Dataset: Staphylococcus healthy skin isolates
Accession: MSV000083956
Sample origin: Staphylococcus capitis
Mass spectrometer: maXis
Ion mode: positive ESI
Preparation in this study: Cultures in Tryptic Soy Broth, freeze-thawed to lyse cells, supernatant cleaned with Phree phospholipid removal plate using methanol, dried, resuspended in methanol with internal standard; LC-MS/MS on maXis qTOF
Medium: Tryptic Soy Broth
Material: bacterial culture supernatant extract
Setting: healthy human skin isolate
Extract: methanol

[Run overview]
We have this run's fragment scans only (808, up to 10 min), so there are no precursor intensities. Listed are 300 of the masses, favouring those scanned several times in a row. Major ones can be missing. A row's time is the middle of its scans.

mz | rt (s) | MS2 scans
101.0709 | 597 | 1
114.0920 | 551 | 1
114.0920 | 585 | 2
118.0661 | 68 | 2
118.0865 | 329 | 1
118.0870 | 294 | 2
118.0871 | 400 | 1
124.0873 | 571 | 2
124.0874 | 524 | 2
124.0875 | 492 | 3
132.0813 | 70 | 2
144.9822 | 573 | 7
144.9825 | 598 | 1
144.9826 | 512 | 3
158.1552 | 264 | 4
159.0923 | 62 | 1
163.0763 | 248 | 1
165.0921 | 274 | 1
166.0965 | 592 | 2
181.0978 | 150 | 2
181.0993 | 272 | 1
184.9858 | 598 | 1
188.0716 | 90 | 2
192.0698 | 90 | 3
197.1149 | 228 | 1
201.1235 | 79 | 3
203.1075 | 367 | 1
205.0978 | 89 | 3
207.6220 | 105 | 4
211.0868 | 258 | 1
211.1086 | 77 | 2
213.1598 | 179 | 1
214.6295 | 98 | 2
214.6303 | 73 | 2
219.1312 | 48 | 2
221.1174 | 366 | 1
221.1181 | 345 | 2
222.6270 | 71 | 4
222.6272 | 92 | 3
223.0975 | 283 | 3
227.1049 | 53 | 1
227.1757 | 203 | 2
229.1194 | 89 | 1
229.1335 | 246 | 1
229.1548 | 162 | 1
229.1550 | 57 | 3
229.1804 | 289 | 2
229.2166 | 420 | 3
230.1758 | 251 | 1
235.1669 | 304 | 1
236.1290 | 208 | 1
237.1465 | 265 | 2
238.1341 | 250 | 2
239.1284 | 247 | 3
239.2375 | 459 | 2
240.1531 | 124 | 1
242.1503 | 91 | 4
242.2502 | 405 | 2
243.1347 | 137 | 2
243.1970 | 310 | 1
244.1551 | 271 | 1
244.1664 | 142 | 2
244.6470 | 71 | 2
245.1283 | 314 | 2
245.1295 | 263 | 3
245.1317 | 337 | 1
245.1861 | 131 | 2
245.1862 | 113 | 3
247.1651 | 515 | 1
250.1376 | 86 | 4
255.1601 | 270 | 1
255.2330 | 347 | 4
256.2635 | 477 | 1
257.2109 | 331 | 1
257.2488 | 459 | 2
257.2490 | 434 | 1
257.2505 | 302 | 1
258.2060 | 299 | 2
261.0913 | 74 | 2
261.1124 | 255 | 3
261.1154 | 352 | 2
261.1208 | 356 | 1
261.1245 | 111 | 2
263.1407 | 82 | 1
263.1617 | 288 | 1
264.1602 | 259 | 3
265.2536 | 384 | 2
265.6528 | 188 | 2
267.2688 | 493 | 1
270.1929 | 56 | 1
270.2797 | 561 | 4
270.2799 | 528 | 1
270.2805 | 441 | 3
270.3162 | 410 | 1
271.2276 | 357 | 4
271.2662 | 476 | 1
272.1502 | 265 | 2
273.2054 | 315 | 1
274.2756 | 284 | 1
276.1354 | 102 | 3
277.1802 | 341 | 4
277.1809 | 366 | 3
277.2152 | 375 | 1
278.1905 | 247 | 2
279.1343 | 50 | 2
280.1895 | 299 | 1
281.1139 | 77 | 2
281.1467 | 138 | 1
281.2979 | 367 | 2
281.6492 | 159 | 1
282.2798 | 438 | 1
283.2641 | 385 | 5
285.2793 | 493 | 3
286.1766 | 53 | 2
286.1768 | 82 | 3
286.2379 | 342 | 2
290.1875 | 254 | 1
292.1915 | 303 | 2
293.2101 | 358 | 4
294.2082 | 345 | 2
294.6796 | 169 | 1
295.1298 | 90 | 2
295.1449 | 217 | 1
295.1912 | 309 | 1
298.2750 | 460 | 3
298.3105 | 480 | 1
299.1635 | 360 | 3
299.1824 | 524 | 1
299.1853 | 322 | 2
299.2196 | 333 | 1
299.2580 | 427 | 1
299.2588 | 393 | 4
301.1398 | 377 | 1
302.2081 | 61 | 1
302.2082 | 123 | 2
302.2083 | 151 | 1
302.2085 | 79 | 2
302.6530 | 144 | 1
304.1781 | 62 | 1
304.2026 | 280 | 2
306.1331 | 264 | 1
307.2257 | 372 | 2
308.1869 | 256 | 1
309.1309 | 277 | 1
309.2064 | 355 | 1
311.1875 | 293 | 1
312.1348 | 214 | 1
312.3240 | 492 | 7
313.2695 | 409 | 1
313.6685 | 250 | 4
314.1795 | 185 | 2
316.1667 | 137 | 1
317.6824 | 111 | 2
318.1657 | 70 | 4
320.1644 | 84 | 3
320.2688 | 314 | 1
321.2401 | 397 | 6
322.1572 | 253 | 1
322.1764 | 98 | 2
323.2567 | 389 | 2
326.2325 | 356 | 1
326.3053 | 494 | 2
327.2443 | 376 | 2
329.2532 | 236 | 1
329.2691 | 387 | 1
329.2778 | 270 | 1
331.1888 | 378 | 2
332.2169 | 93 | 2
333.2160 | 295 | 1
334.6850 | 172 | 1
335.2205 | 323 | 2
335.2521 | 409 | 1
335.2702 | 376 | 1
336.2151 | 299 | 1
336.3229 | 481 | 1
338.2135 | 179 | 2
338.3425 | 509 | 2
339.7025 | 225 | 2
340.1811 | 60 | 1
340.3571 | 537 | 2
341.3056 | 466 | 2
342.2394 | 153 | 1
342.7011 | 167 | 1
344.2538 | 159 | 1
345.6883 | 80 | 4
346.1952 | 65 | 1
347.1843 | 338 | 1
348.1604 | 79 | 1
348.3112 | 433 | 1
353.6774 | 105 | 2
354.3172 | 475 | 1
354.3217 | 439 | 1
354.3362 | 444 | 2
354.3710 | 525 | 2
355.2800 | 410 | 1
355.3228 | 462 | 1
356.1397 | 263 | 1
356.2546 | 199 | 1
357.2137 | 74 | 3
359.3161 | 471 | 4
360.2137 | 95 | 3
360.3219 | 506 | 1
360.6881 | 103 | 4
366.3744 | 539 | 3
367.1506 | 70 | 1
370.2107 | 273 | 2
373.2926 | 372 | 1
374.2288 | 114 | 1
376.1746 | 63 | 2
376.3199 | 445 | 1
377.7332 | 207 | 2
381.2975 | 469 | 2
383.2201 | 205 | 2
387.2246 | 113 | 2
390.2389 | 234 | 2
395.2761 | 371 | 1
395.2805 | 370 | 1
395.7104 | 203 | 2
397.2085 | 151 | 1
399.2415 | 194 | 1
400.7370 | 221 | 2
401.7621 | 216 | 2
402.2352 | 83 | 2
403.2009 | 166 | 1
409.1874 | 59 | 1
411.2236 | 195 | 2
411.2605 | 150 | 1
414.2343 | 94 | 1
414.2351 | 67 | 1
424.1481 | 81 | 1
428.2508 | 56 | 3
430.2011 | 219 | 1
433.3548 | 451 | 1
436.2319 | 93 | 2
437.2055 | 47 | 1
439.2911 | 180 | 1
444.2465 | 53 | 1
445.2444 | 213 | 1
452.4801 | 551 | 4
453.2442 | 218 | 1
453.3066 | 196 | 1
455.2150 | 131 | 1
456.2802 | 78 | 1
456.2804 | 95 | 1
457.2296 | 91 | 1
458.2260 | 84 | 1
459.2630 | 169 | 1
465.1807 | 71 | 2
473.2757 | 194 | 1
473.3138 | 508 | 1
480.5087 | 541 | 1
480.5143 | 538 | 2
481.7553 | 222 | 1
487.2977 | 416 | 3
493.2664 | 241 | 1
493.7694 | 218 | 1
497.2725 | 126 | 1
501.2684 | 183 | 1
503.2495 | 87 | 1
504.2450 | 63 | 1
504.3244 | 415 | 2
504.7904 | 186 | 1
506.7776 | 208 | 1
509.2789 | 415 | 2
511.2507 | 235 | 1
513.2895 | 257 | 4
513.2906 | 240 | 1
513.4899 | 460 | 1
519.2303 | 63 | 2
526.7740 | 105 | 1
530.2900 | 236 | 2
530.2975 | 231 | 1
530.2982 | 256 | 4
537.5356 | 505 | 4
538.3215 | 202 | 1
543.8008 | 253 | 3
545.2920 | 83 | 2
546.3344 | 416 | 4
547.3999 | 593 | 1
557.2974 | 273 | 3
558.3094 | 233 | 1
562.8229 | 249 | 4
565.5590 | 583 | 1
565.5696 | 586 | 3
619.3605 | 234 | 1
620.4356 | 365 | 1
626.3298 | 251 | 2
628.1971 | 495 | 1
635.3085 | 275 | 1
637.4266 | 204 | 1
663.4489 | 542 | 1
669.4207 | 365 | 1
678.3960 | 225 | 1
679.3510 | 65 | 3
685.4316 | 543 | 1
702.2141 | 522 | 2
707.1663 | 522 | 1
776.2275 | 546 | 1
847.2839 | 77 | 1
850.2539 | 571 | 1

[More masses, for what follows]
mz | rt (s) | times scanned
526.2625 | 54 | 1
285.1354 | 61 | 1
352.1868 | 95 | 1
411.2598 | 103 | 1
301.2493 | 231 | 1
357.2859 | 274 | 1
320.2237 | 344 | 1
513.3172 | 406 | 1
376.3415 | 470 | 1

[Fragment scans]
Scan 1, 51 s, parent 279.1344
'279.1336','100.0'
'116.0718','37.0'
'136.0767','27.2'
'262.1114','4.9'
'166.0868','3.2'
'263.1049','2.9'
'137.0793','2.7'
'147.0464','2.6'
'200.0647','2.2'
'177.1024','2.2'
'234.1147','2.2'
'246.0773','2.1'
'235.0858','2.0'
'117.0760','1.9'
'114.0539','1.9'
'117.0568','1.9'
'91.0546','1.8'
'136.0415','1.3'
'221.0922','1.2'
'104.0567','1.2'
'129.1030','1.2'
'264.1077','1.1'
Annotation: Tentative: tyrosyl-proline (C14H18N2O4, [M+H]+), NC(Cc1ccc(O)cc1)C(=O)N1CCCC1C(=O)O, or a close isomer.

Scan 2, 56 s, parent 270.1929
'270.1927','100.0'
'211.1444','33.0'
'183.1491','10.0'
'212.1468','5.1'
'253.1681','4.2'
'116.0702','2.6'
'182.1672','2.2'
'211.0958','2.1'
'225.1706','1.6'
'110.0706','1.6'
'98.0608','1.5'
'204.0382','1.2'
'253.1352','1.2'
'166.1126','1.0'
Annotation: Tentatively cyclo(L-Leu-Arg), CC(C)CC1NC(=O)C(CCCNC(=N)N)NC1=O or a related isomer (C12H23N5O2, [M+H]+). Likely class: Carboxylic acids and derivatives.
Candidates for C12H23N5O2 [M+H]+, with the chance of each:
- cyclo(L-Leu-Arg), CC(C)CC1NC(=O)C(CCCNC(=N)N)NC1=O (36%)
- CCC(C)C1NC(=O)C(CCCNC(=N)N)NC1=O (in silico) (8%)
- something else (56%)

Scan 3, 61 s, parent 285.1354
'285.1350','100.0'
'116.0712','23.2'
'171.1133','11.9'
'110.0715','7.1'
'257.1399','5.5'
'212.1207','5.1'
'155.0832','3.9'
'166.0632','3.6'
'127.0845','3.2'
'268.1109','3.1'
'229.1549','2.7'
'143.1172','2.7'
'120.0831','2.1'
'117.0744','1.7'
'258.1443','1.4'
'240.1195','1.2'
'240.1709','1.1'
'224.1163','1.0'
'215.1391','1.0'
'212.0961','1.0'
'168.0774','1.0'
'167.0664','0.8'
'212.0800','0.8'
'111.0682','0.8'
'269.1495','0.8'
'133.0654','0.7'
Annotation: Tentatively CYCLO(-HIS-PHE), O=C1NC(Cc2cnc[nH]2)C(=O)NC1Cc1ccccc1 or a related isomer (C15H16N4O2, [M+H]+).

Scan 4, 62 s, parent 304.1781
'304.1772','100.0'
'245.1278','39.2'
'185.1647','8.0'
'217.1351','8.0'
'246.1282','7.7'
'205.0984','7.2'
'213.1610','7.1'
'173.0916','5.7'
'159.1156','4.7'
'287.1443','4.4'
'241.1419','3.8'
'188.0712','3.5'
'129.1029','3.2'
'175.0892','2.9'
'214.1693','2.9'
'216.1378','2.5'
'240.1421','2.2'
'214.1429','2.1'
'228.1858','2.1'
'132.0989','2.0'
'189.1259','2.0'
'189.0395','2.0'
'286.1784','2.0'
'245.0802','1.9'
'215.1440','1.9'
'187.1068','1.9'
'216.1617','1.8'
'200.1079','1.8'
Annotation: Assigned product ions: 245.1278 C14H17N2O2+, 217.1351 C13H17N2O+. Tentatively N=C(N)NCCCC1NC(=O)C(Cc2ccccc2)NC1=O or a related isomer (C15H21N5O2, [M+H]+).

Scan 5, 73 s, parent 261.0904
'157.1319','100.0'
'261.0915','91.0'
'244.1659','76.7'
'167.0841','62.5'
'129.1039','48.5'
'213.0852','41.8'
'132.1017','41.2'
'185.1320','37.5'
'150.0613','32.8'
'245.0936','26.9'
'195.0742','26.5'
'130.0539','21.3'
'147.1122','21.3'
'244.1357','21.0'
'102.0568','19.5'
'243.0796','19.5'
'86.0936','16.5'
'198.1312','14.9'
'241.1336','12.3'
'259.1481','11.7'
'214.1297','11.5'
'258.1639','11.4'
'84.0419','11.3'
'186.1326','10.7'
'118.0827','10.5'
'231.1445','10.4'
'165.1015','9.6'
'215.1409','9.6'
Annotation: Tentatively PyroGlu-Met, CSCCC(NC(=O)C1CCC(=O)N1)C(=O)O or a related isomer (C10H16N2O4S, [M+H]+).

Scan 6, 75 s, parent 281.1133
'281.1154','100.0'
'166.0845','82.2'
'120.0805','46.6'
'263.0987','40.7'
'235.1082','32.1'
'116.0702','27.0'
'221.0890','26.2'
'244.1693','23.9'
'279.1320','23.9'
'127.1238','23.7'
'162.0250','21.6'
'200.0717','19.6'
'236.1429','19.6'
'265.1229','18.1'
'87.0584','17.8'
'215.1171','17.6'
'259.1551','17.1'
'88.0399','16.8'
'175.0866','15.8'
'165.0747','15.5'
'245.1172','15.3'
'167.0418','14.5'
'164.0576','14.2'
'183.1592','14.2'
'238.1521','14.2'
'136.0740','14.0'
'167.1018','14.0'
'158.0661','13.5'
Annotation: Tentatively Asp-Phe, NC(CC(=O)O)C(=O)NC(Cc1ccccc1)C(=O)O or a related isomer (C13H16N2O5, [M+H]+).

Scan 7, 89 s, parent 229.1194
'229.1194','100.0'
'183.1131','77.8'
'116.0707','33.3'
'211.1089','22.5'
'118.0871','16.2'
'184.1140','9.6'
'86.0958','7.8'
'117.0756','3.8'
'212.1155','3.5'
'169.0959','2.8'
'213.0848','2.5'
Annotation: Tentatively Pyroglutamylvaline, CC(C)C(NC(=O)C1CCC(=O)N1)C(=O)O or a related isomer (C10H16N2O4, [M+H]+). Likely class: Carboxylic acids and derivatives.
Candidates for C10H16N2O4 [M+H]+, with the chance of each:
- Pyroglutamylvaline, CC(C)C(NC(=O)C1CCC(=O)N1)C(=O)O (31%)
- 3-(3,6-dioxo-5-propan-2-ylpiperazin-2-yl)propanoic acid, CC(C)C1NC(=O)C(CCC(=O)O)NC1=O (11%)
- something else (58%)

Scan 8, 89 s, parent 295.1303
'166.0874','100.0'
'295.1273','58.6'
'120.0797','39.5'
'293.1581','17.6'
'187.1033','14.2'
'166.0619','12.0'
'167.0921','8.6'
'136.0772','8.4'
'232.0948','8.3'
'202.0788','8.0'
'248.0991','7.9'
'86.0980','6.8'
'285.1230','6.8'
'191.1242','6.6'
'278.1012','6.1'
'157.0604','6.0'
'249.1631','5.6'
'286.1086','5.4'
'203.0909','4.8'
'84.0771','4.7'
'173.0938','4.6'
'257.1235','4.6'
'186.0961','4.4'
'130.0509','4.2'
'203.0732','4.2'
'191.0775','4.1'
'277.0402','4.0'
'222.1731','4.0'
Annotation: Fragments: 278.1012 C14H16NO5+, 232.0948 C13H14NO3+, 166.0874 C9H12NO2+, 136.0772 C8H10NO+, 120.0797 C8H10N+, 86.0980 C5H12N+. Tentatively Glutamylphenylalanine, NC(CCC(=O)NC(Cc1ccccc1)C(=O)O)C(=O)O (C14H18N2O5, [M+H]+). Likely class: Carboxylic acids and derivatives.
Candidates for C14H18N2O5 [M+H]+, with the chance of each:
- Glutamylphenylalanine, NC(CCC(=O)NC(Cc1ccccc1)C(=O)O)C(=O)O (58%)
- something else (42%)

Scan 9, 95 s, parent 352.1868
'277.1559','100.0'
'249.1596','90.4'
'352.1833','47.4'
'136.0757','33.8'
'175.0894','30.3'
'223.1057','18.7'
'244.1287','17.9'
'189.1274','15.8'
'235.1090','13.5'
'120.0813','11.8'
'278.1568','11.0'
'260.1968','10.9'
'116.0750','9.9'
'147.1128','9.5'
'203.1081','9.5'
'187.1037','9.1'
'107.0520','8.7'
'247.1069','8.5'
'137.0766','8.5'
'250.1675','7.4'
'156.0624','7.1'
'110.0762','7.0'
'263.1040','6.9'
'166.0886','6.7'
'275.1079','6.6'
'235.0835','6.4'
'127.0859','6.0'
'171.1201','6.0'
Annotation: Tentatively Tyr-Leu-Gly, CC(C)CC(NC(=O)C(N)Cc1ccc(O)cc1)C(=O)NCC(=O)O or a related isomer (C17H25N3O5, [M+H]+).
Candidates for C17H25N3O5 [M+H]+, with the chance of each:
- Tyr-Leu-Gly, CC(C)CC(NC(=O)C(N)Cc1ccc(O)cc1)C(=O)NCC(=O)O (14%)
- Tyr-Ile-Gly, CCC(C)C(NC(=O)C(N)Cc1ccc(O)cc1)C(=O)NCC(=O)O (5%)
- something else (81%)

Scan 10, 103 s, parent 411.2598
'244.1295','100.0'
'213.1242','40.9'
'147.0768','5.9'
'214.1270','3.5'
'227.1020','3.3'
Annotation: [M+H]+ of C20H34N4O5; probably CC(C)C(N)C(=O)NC(C(=O)N1CCCC1C(=O)N1CCCC1C(=O)O)C(C)C or a near isomer. Likely class: Polypeptides.

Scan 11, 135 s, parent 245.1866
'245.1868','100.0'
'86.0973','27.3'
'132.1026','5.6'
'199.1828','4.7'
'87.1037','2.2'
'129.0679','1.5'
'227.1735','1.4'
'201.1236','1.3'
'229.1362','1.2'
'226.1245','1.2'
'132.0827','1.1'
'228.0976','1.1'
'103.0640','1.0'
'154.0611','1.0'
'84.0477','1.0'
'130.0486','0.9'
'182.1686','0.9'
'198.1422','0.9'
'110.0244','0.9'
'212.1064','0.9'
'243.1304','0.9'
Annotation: The precursor loses H2O (water) to 227.1735. Characteristic ions: 86.0973 leucine/isoleucine immonium. C12H24N2O3, [M+H]+: Leucylleucine or an isomer (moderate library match). CC(C)CC(N)C(=O)NC(CC(C)C)C(=O)O

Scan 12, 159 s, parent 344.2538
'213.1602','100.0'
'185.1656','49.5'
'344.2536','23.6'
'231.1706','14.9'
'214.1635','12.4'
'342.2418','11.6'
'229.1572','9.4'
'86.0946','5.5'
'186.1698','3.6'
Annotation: Assigned ions: 231.1706 C11H23N2O3+, 229.1572 C16H21O+, 213.1602 C11H21N2O2+, 185.1656 C10H21N2O+. Tentatively Ile-Val-Leu, CCC(C)C(N)C(=O)NC(C(=O)NC(CC(C)C)C(=O)O)C(C)C or a related isomer (C17H33N3O4, [M+H]+). Likely class: Polypeptides.

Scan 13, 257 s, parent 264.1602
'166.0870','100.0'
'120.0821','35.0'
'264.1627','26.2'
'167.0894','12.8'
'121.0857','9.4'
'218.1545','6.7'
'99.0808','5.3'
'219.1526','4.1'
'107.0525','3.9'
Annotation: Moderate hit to Phe-C6:0, CCCCCC(=O)NC(Cc1ccccc1)C(=O)O; C15H21NO3 as [M+H]+. The formula is firmer than the structure.

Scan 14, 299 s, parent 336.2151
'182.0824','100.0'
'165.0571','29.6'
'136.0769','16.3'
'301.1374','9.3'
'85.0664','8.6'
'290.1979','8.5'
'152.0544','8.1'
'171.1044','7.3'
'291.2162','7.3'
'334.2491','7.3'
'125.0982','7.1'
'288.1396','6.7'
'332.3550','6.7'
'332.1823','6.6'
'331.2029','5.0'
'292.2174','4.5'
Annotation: Fragment formulas: 182.0824 C9H12NO3+, 136.0769 C8H10NO+, 85.0664 C5H9O+. Tentatively C10:0 N-Acyl Tyrosine, CCCCCCCCCC(=O)NC(Cc1ccc(O)cc1)C(=O)O (C19H29NO4, [M+H]+). Likely class: Carboxylic acids and derivatives.
Candidates for C19H29NO4 [M+H]+, with the chance of each:
- C10:0 N-Acyl Tyrosine, CCCCCCCCCC(=O)NC(Cc1ccc(O)cc1)C(=O)O (60%)
- something else (40%)

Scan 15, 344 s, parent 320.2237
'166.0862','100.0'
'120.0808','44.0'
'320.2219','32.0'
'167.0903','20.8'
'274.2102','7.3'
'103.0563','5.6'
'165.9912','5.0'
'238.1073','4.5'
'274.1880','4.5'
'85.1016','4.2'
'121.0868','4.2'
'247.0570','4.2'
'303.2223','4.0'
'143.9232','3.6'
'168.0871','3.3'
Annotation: Likely Phe-C10:0, CCCCCCCCCC(=O)NC(Cc1ccccc1)C(=O)O (C19H29NO3, [M+H]+). Likely class: Carboxylic acids and derivatives.
Candidates for C19H29NO3 [M+H]+, with the chance of each:
- Phe-C10:0, CCCCCCCCCC(=O)NC(Cc1ccccc1)C(=O)O (75%)
- something else (25%)

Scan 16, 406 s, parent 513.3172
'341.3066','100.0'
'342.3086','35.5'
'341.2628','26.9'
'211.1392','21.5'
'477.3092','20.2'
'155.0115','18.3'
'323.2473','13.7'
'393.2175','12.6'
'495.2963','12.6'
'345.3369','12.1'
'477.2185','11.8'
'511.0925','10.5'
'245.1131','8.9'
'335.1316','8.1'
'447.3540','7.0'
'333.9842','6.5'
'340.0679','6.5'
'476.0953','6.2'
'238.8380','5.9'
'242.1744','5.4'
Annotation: Fragment formulas: 345.3369 C21H45O3+, 341.3066 C21H41O3+, 245.1131 C8H22O6P+. A weak lead: LPG 18:0, C24H49O9P, [M+H]+.

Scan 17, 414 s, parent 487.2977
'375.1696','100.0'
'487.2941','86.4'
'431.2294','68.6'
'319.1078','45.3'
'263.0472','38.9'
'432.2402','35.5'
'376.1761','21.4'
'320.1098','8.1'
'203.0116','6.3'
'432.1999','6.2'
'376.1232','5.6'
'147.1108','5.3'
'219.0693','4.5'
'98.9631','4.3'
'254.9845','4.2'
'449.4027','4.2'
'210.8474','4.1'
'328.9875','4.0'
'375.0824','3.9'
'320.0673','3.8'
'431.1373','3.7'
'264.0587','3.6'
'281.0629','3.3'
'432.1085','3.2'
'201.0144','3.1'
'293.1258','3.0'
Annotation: Tentatively CC(C)(C)c1cc2c(c(C(C)(C)C)c1)OP(=O)(O)Oc1c(cc(C(C)(C)C)cc1C(C)(C)C)C2 (C29H43O4P, [M+H]+). Likely class: Organic phosphoric acids and derivatives.
Candidates for C29H43O4P [M+H]+, with the chance of each:
- CC(C)(C)c1cc2c(c(C(C)(C)C)c1)OP(=O)(O)Oc1c(cc(C(C)(C)C)cc1C(C)(C)C)C2 (54%)
- COP1(=O)Oc2c(cc(C(C)(C)C)cc2C(C)(C)C)-c2cc(C(C)(C)C)cc(C(C)(C)C)c2O1 (3%)
- CC(C)(C)c1cc(C(C)(C)C)c2cc1Cc1cc(c(C(C)(C)C)cc1C(C)(C)C)OP(=O)(O)O2 (3%)
- something else (40%)

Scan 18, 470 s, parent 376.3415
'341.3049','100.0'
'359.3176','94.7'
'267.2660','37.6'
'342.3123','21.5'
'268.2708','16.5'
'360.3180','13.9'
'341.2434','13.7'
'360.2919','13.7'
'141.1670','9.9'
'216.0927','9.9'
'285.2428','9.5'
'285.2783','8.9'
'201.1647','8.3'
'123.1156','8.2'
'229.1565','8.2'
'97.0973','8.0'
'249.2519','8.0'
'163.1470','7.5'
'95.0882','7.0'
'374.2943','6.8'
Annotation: Peaks explained: 359.3176 C21H43O4+, 341.3049 C21H41O3+, 285.2783 C18H37O2+, 267.2660 C18H35O+. Probably MG 18:0, C21H42O4, as [M+NH4]+.

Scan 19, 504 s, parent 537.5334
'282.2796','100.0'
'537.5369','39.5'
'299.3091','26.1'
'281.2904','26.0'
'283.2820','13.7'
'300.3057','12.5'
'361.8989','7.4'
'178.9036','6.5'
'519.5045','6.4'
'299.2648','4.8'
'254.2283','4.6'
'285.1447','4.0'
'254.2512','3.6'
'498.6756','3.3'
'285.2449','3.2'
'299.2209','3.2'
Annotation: Tentatively N-[2-(hexadecanoylamino)ethyl]hexadecanamide, CCCCCCCCCCCCCCCC(=O)NCCNC(=O)CCCCCCCCCCCCCCC or a related isomer (C34H68N2O2, [M+H]+). Likely class: Fatty Acyls. This scan alone may not settle the call.

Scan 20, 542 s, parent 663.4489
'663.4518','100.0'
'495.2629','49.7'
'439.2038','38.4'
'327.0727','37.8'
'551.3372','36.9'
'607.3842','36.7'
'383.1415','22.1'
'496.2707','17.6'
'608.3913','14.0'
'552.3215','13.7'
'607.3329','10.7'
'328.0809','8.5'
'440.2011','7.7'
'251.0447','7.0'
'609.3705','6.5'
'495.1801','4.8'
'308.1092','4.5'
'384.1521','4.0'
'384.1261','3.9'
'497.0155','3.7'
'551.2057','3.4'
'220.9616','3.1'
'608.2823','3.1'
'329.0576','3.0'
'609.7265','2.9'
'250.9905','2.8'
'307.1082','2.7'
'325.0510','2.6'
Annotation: Assigned product ions: 607.3842 C38H56O4P+, 495.2629 C30H40O4P+, 439.2038 C26H32O4P+, 383.1415 C22H24O4P+, 251.0447 C12H12O4P+. Likely Tris(2,4-di-tert-butylphenyl)phosphate, CC(C)(C)c1ccc(OP(=O)(Oc2ccc(C(C)(C)C)cc2C(C)(C)C)Oc2ccc(C(C)(C)C)cc2C(C)(C)C)c(C(C)(C)C)c1 (C42H63O4P, [M+H]+). Likely class: Organic phosphoric acids and derivatives.
Candidates for C42H63O4P [M+H]+, with the chance of each:
- Tris(2,4-di-tert-butylphenyl)phosphate, CC(C)(C)c1ccc(OP(=O)(Oc2ccc(C(C)(C)C)cc2C(C)(C)C)Oc2ccc(C(C)(C)C)cc2C(C)(C)C)c(C(C)(C)C)c1 (78%)
- something else (22%)

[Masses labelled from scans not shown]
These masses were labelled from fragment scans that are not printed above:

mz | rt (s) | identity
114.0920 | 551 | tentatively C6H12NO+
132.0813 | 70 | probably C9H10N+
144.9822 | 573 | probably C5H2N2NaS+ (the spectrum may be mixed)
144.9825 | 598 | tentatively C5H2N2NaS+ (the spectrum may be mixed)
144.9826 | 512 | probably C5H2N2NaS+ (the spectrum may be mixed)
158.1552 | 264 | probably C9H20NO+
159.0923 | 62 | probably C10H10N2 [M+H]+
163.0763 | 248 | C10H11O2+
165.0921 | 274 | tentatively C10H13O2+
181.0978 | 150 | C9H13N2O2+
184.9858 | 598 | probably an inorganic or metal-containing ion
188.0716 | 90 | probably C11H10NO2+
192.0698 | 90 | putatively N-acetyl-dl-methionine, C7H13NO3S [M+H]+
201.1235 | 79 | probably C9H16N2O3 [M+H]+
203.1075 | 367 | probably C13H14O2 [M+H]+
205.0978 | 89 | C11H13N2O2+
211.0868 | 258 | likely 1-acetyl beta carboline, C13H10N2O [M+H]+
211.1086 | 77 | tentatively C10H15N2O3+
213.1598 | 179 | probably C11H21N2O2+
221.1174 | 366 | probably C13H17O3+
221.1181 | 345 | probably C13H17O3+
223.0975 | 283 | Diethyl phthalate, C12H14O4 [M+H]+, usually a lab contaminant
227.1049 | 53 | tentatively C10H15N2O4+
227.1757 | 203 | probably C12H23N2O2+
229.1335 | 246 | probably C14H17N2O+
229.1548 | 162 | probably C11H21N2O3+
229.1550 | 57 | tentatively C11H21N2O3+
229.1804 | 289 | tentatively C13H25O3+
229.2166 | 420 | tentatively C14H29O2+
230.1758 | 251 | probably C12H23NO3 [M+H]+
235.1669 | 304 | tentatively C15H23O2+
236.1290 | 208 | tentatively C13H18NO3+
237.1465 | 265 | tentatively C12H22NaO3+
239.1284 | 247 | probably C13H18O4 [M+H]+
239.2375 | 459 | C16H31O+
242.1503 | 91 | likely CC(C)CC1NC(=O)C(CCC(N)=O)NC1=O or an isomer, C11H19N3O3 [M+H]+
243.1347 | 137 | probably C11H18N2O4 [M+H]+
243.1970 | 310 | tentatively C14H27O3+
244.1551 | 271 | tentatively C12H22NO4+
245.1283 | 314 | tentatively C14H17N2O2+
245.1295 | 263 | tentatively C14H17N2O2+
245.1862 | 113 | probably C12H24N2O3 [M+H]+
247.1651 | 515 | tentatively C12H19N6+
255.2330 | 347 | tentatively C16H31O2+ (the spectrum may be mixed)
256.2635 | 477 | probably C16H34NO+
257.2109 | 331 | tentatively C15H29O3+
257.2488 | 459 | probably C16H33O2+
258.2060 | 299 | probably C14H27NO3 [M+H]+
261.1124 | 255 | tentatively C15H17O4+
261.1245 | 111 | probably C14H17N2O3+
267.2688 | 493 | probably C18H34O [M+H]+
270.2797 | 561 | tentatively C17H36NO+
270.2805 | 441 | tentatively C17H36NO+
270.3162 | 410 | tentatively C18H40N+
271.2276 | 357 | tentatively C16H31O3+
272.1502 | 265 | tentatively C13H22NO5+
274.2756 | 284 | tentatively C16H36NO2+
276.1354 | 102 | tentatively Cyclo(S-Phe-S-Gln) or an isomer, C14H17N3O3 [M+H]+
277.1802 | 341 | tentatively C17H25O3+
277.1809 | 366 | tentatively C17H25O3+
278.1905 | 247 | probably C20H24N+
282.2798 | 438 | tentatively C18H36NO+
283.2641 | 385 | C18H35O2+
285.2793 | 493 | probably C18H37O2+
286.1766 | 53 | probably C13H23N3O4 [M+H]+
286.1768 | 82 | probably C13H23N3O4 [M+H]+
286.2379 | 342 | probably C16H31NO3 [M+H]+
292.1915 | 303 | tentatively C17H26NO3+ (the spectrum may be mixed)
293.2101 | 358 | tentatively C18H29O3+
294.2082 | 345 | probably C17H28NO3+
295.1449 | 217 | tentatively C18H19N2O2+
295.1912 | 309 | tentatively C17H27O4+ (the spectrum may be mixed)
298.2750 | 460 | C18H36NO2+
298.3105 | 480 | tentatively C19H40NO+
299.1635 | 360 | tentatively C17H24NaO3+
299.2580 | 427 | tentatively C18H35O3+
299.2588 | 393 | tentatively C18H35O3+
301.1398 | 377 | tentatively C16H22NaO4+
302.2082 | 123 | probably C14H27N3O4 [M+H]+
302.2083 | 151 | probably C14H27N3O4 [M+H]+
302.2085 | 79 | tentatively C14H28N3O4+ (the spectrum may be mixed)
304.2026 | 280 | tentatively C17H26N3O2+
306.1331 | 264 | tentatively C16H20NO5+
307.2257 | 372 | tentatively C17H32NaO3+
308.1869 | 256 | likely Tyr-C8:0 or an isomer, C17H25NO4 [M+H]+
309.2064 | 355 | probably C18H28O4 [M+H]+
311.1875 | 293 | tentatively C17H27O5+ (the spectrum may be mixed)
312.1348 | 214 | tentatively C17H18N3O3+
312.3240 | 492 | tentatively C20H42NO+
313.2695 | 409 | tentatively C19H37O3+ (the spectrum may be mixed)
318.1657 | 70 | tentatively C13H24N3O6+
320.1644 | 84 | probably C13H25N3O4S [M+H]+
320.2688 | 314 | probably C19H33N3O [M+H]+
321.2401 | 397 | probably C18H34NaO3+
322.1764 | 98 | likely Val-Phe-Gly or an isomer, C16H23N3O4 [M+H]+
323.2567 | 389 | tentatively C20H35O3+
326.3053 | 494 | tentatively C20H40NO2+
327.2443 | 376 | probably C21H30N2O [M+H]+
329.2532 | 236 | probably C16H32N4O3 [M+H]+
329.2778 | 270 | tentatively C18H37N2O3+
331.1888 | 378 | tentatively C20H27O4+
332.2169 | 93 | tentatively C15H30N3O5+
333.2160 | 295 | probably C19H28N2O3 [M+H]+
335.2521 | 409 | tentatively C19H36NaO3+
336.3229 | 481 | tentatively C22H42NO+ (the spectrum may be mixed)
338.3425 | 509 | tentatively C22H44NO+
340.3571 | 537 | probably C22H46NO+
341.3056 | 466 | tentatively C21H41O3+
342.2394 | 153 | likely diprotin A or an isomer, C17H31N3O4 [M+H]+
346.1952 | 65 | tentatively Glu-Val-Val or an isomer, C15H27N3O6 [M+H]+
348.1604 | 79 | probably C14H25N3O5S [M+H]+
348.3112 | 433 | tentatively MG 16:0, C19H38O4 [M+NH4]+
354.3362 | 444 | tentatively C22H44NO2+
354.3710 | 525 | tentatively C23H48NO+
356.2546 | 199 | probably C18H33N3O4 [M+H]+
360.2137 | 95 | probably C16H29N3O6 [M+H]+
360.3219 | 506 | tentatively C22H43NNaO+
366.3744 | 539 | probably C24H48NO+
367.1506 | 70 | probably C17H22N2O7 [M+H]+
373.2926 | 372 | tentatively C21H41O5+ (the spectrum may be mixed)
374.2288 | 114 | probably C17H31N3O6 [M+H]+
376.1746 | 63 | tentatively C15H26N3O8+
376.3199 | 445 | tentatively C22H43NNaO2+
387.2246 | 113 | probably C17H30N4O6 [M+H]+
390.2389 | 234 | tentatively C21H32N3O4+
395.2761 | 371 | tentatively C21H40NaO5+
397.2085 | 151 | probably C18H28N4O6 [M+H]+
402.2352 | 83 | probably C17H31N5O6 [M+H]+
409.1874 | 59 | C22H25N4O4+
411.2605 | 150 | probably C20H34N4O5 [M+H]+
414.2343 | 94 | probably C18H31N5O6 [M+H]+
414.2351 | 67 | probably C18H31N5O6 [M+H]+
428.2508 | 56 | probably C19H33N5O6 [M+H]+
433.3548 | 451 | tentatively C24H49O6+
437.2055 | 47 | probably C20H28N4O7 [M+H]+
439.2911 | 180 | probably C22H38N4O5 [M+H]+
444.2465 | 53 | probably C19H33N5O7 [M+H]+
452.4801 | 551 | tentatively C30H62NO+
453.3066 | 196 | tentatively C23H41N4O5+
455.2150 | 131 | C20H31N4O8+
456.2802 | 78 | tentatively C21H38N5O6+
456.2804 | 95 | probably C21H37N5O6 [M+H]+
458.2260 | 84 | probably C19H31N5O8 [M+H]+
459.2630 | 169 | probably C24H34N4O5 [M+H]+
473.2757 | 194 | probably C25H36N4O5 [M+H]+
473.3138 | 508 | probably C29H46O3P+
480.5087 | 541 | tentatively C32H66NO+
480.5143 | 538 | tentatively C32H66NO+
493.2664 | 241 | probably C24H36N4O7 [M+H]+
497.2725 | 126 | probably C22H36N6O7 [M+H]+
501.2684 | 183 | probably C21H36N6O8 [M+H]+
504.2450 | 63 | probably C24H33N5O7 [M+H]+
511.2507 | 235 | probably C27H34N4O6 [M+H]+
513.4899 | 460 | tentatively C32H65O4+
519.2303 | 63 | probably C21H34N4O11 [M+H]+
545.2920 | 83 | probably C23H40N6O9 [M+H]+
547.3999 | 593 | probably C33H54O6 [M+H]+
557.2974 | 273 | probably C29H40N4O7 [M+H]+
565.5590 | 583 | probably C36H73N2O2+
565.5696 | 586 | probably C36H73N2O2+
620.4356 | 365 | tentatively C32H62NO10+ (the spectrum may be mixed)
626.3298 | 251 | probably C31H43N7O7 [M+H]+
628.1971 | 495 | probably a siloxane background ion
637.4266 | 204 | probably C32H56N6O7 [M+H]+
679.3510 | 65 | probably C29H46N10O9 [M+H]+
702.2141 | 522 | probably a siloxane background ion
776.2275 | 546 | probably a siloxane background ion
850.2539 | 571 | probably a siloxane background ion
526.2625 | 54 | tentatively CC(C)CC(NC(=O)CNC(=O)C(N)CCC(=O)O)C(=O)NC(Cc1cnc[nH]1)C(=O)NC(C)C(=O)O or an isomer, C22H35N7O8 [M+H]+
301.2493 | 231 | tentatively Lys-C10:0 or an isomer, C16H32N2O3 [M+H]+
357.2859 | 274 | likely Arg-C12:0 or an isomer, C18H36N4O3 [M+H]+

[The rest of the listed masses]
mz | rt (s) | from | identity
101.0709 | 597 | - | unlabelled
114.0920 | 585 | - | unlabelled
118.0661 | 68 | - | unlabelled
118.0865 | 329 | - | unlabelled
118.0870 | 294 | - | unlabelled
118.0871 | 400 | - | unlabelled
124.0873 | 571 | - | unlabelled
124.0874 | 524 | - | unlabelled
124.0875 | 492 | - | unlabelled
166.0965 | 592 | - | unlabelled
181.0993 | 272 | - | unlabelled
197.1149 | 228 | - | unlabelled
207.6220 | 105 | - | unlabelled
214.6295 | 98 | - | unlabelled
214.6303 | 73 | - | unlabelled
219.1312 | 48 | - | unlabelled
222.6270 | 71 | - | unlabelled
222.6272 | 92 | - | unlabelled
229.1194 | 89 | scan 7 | tentatively Pyroglutamylvaline or an isomer, C10H16N2O4 [M+H]+
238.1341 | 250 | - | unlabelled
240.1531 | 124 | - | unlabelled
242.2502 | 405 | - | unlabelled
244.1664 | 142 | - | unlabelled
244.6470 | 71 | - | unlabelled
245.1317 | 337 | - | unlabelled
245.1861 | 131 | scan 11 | tentatively Leucylleucine or an isomer, C12H24N2O3 [M+H]+
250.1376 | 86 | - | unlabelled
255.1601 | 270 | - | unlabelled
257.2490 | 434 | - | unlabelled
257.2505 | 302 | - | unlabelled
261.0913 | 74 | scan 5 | tentatively PyroGlu-Met or an isomer, C10H16N2O4S [M+H]+
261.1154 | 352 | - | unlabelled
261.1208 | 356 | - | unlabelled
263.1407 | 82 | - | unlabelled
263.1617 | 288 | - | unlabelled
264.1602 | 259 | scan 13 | tentatively Phe-C6:0 or an isomer, C15H21NO3 [M+H]+
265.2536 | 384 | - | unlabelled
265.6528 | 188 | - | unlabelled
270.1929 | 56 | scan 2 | tentatively cyclo(L-Leu-Arg) or an isomer, C12H23N5O2 [M+H]+
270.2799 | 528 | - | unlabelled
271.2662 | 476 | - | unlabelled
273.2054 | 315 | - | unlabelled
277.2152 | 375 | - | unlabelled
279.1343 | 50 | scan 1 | tentatively tyrosyl-proline or an isomer, C14H18N2O4 [M+H]+
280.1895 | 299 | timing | probably [M+Na]+ of the molecule that gives 258.2060 (C14H27NO3)
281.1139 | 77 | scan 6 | tentatively Asp-Phe or an isomer, C13H16N2O5 [M+H]+
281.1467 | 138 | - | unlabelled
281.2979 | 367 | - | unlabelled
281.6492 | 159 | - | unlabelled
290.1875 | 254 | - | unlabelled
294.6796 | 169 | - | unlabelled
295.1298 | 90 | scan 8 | tentatively Glutamylphenylalanine, C14H18N2O5 [M+H]+
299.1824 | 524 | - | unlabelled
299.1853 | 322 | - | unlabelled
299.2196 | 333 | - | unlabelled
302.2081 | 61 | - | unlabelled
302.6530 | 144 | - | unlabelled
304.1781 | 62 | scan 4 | tentatively N=C(N)NCCCC1NC(=O)C(Cc2ccccc2)NC1=O or an isomer, C15H21N5O2 [M+H]+
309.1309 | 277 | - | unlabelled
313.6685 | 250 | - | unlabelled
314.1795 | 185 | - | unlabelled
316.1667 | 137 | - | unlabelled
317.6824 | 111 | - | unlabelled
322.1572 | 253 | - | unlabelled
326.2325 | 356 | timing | probably [M+NH4]+ of the molecule that gives 309.2064 (C18H28O4)
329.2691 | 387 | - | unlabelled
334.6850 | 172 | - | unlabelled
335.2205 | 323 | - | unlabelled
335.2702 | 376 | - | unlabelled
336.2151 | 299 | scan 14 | tentatively C10:0 N-Acyl Tyrosine, C19H29NO4 [M+H]+
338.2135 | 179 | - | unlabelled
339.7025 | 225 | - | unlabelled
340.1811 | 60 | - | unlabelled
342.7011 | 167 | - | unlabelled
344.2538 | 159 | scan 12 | tentatively Ile-Val-Leu or an isomer, C17H33N3O4 [M+H]+
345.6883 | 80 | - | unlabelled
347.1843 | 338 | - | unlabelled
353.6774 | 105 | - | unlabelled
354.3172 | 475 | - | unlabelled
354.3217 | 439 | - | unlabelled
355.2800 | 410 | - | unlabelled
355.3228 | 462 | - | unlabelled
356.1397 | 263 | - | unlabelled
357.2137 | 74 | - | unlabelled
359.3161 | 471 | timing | probably [M+H]+ of the molecule that gives 376.3415 (likely MG 18:0)
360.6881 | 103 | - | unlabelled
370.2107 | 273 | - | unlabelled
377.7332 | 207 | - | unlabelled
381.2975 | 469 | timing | probably [M+Na]+ of the molecule that gives 376.3415 (likely MG 18:0)
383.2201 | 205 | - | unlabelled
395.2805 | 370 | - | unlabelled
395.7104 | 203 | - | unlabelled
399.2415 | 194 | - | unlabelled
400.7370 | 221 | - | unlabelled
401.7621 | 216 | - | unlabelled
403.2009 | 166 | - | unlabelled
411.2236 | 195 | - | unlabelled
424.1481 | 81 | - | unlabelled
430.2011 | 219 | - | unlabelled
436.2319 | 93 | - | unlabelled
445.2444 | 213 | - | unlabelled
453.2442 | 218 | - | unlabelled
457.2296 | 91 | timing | probably [2M+H]+ of the molecule that gives 229.1194 (tentatively Pyroglutamylvaline or an isomer)
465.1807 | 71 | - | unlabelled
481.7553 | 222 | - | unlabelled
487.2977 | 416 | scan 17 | tentatively CC(C)(C)c1cc2c(c(C(C)(C)C)c1)OP(=O)(O)Oc1c(cc(C(C)(C)C)cc1C(C)(C)C)C2, C29H43O4P [M+H]+, usually a lab contaminant
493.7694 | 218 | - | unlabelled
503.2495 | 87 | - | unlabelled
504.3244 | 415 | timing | probably [M+NH4]+ of the molecule that gives 487.2977 (C29H43O4P), usually a lab contaminant
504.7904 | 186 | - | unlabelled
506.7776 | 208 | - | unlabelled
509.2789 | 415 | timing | probably [M+Na]+ of the molecule that gives 487.2977 (C29H43O4P), usually a lab contaminant
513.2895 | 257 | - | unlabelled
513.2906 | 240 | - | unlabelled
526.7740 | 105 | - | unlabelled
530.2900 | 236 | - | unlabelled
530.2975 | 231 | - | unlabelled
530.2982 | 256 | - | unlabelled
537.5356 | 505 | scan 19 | tentatively N-[2-(hexadecanoylamino)ethyl]hexadecanamide or an isomer, C34H68N2O2 [M+H]+, usually a lab contaminant
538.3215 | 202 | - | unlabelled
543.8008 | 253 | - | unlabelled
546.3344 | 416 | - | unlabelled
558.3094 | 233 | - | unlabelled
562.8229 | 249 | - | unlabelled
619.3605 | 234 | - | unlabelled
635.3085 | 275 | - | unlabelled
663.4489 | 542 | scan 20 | likely Tris(2,4-di-tert-butylphenyl)phosphate, C42H63O4P [M+H]+, usually a lab contaminant
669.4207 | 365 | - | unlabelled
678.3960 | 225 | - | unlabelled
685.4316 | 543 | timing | probably [M+Na]+ of the molecule that gives 663.4489 (likely Tris(2,4-di-tert-butylphenyl)phosphate), usually a lab contaminant
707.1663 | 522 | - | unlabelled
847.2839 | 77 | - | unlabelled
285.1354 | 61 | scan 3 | tentatively CYCLO(-HIS-PHE) or an isomer, C15H16N4O2 [M+H]+
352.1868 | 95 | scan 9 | tentatively Tyr-Leu-Gly or an isomer, C17H25N3O5 [M+H]+
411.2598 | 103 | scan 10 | likely CC(C)C(N)C(=O)NC(C(=O)N1CCCC1C(=O)N1CCCC1C(=O)O)C(C)C or an isomer, C20H34N4O5 [M+H]+
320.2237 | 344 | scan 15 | likely Phe-C10:0, C19H29NO3 [M+H]+
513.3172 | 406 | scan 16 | tentatively LPG 18:0, C24H49O9P [M+H]+
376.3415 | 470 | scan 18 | likely MG 18:0, C21H42O4 [M+NH4]+

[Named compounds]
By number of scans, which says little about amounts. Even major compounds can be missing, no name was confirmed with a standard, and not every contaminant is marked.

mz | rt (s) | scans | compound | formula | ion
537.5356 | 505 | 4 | tentatively N-[2-(hexadecanoylamino)ethyl]hexadecanamide or an isomer, usually a lab contaminant | C34H68N2O2 | [M+H]+
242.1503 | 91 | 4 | likely CC(C)CC1NC(=O)C(CCC(N)=O)NC1=O or an isomer | C11H19N3O3 | [M+H]+
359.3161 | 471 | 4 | likely MG 18:0 | C21H42O4 | probably [M+H]+
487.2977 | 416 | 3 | tentatively CC(C)(C)c1cc2c(c(C(C)(C)C)c1)OP(=O)(O)Oc1c(cc(C(C)(C)C)cc1C(C)(C)C)C2, usually a lab contaminant | C29H43O4P | [M+H]+
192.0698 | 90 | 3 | putatively N-acetyl-dl-methionine | C7H13NO3S | [M+H]+
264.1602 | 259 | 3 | tentatively Phe-C6:0 or an isomer | C15H21NO3 | [M+H]+
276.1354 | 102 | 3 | tentatively Cyclo(S-Phe-S-Gln) or an isomer | C14H17N3O3 | [M+H]+
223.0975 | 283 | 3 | Diethyl phthalate, usually a lab contaminant | C12H14O4 | [M+H]+
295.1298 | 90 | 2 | tentatively Glutamylphenylalanine | C14H18N2O5 | [M+H]+
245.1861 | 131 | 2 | tentatively Leucylleucine or an isomer | C12H24N2O3 | [M+H]+
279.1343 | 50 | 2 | tentatively tyrosyl-proline or an isomer | C14H18N2O4 | [M+H]+
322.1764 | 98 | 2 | likely Val-Phe-Gly or an isomer | C16H23N3O4 | [M+H]+
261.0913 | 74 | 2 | tentatively PyroGlu-Met or an isomer | C10H16N2O4S | [M+H]+
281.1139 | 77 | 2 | tentatively Asp-Phe or an isomer | C13H16N2O5 | [M+H]+
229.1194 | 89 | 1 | tentatively Pyroglutamylvaline or an isomer | C10H16N2O4 | [M+H]+
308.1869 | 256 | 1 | likely Tyr-C8:0 or an isomer | C17H25NO4 | [M+H]+
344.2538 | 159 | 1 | tentatively Ile-Val-Leu or an isomer | C17H33N3O4 | [M+H]+
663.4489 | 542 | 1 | likely Tris(2,4-di-tert-butylphenyl)phosphate, usually a lab contaminant | C42H63O4P | [M+H]+
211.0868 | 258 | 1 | likely 1-acetyl beta carboline | C13H10N2O | [M+H]+
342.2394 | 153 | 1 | likely diprotin A or an isomer | C17H31N3O4 | [M+H]+
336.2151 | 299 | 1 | tentatively C10:0 N-Acyl Tyrosine | C19H29NO4 | [M+H]+
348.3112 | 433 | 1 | tentatively MG 16:0 | C19H38O4 | [M+NH4]+
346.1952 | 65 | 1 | tentatively Glu-Val-Val or an isomer | C15H27N3O6 | [M+H]+
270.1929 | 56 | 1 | tentatively cyclo(L-Leu-Arg) or an isomer | C12H23N5O2 | [M+H]+
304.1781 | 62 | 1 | tentatively N=C(N)NCCCC1NC(=O)C(Cc2ccccc2)NC1=O or an isomer | C15H21N5O2 | [M+H]+
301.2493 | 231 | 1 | tentatively Lys-C10:0 or an isomer | C16H32N2O3 | [M+H]+
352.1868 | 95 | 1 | tentatively Tyr-Leu-Gly or an isomer | C17H25N3O5 | [M+H]+
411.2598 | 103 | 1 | likely CC(C)C(N)C(=O)NC(C(=O)N1CCCC1C(=O)N1CCCC1C(=O)O)C(C)C or an isomer | C20H34N4O5 | [M+H]+
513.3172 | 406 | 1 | tentatively LPG 18:0 | C24H49O9P | [M+H]+
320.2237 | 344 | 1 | likely Phe-C10:0 | C19H29NO3 | [M+H]+
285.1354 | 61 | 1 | tentatively CYCLO(-HIS-PHE) or an isomer | C15H16N4O2 | [M+H]+
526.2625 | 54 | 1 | tentatively CC(C)CC(NC(=O)CNC(=O)C(N)CCC(=O)O)C(=O)NC(Cc1cnc[nH]1)C(=O)NC(C)C(=O)O or an isomer | C22H35N7O8 | [M+H]+
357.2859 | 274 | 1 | likely Arg-C12:0 or an isomer | C18H36N4O3 | [M+H]+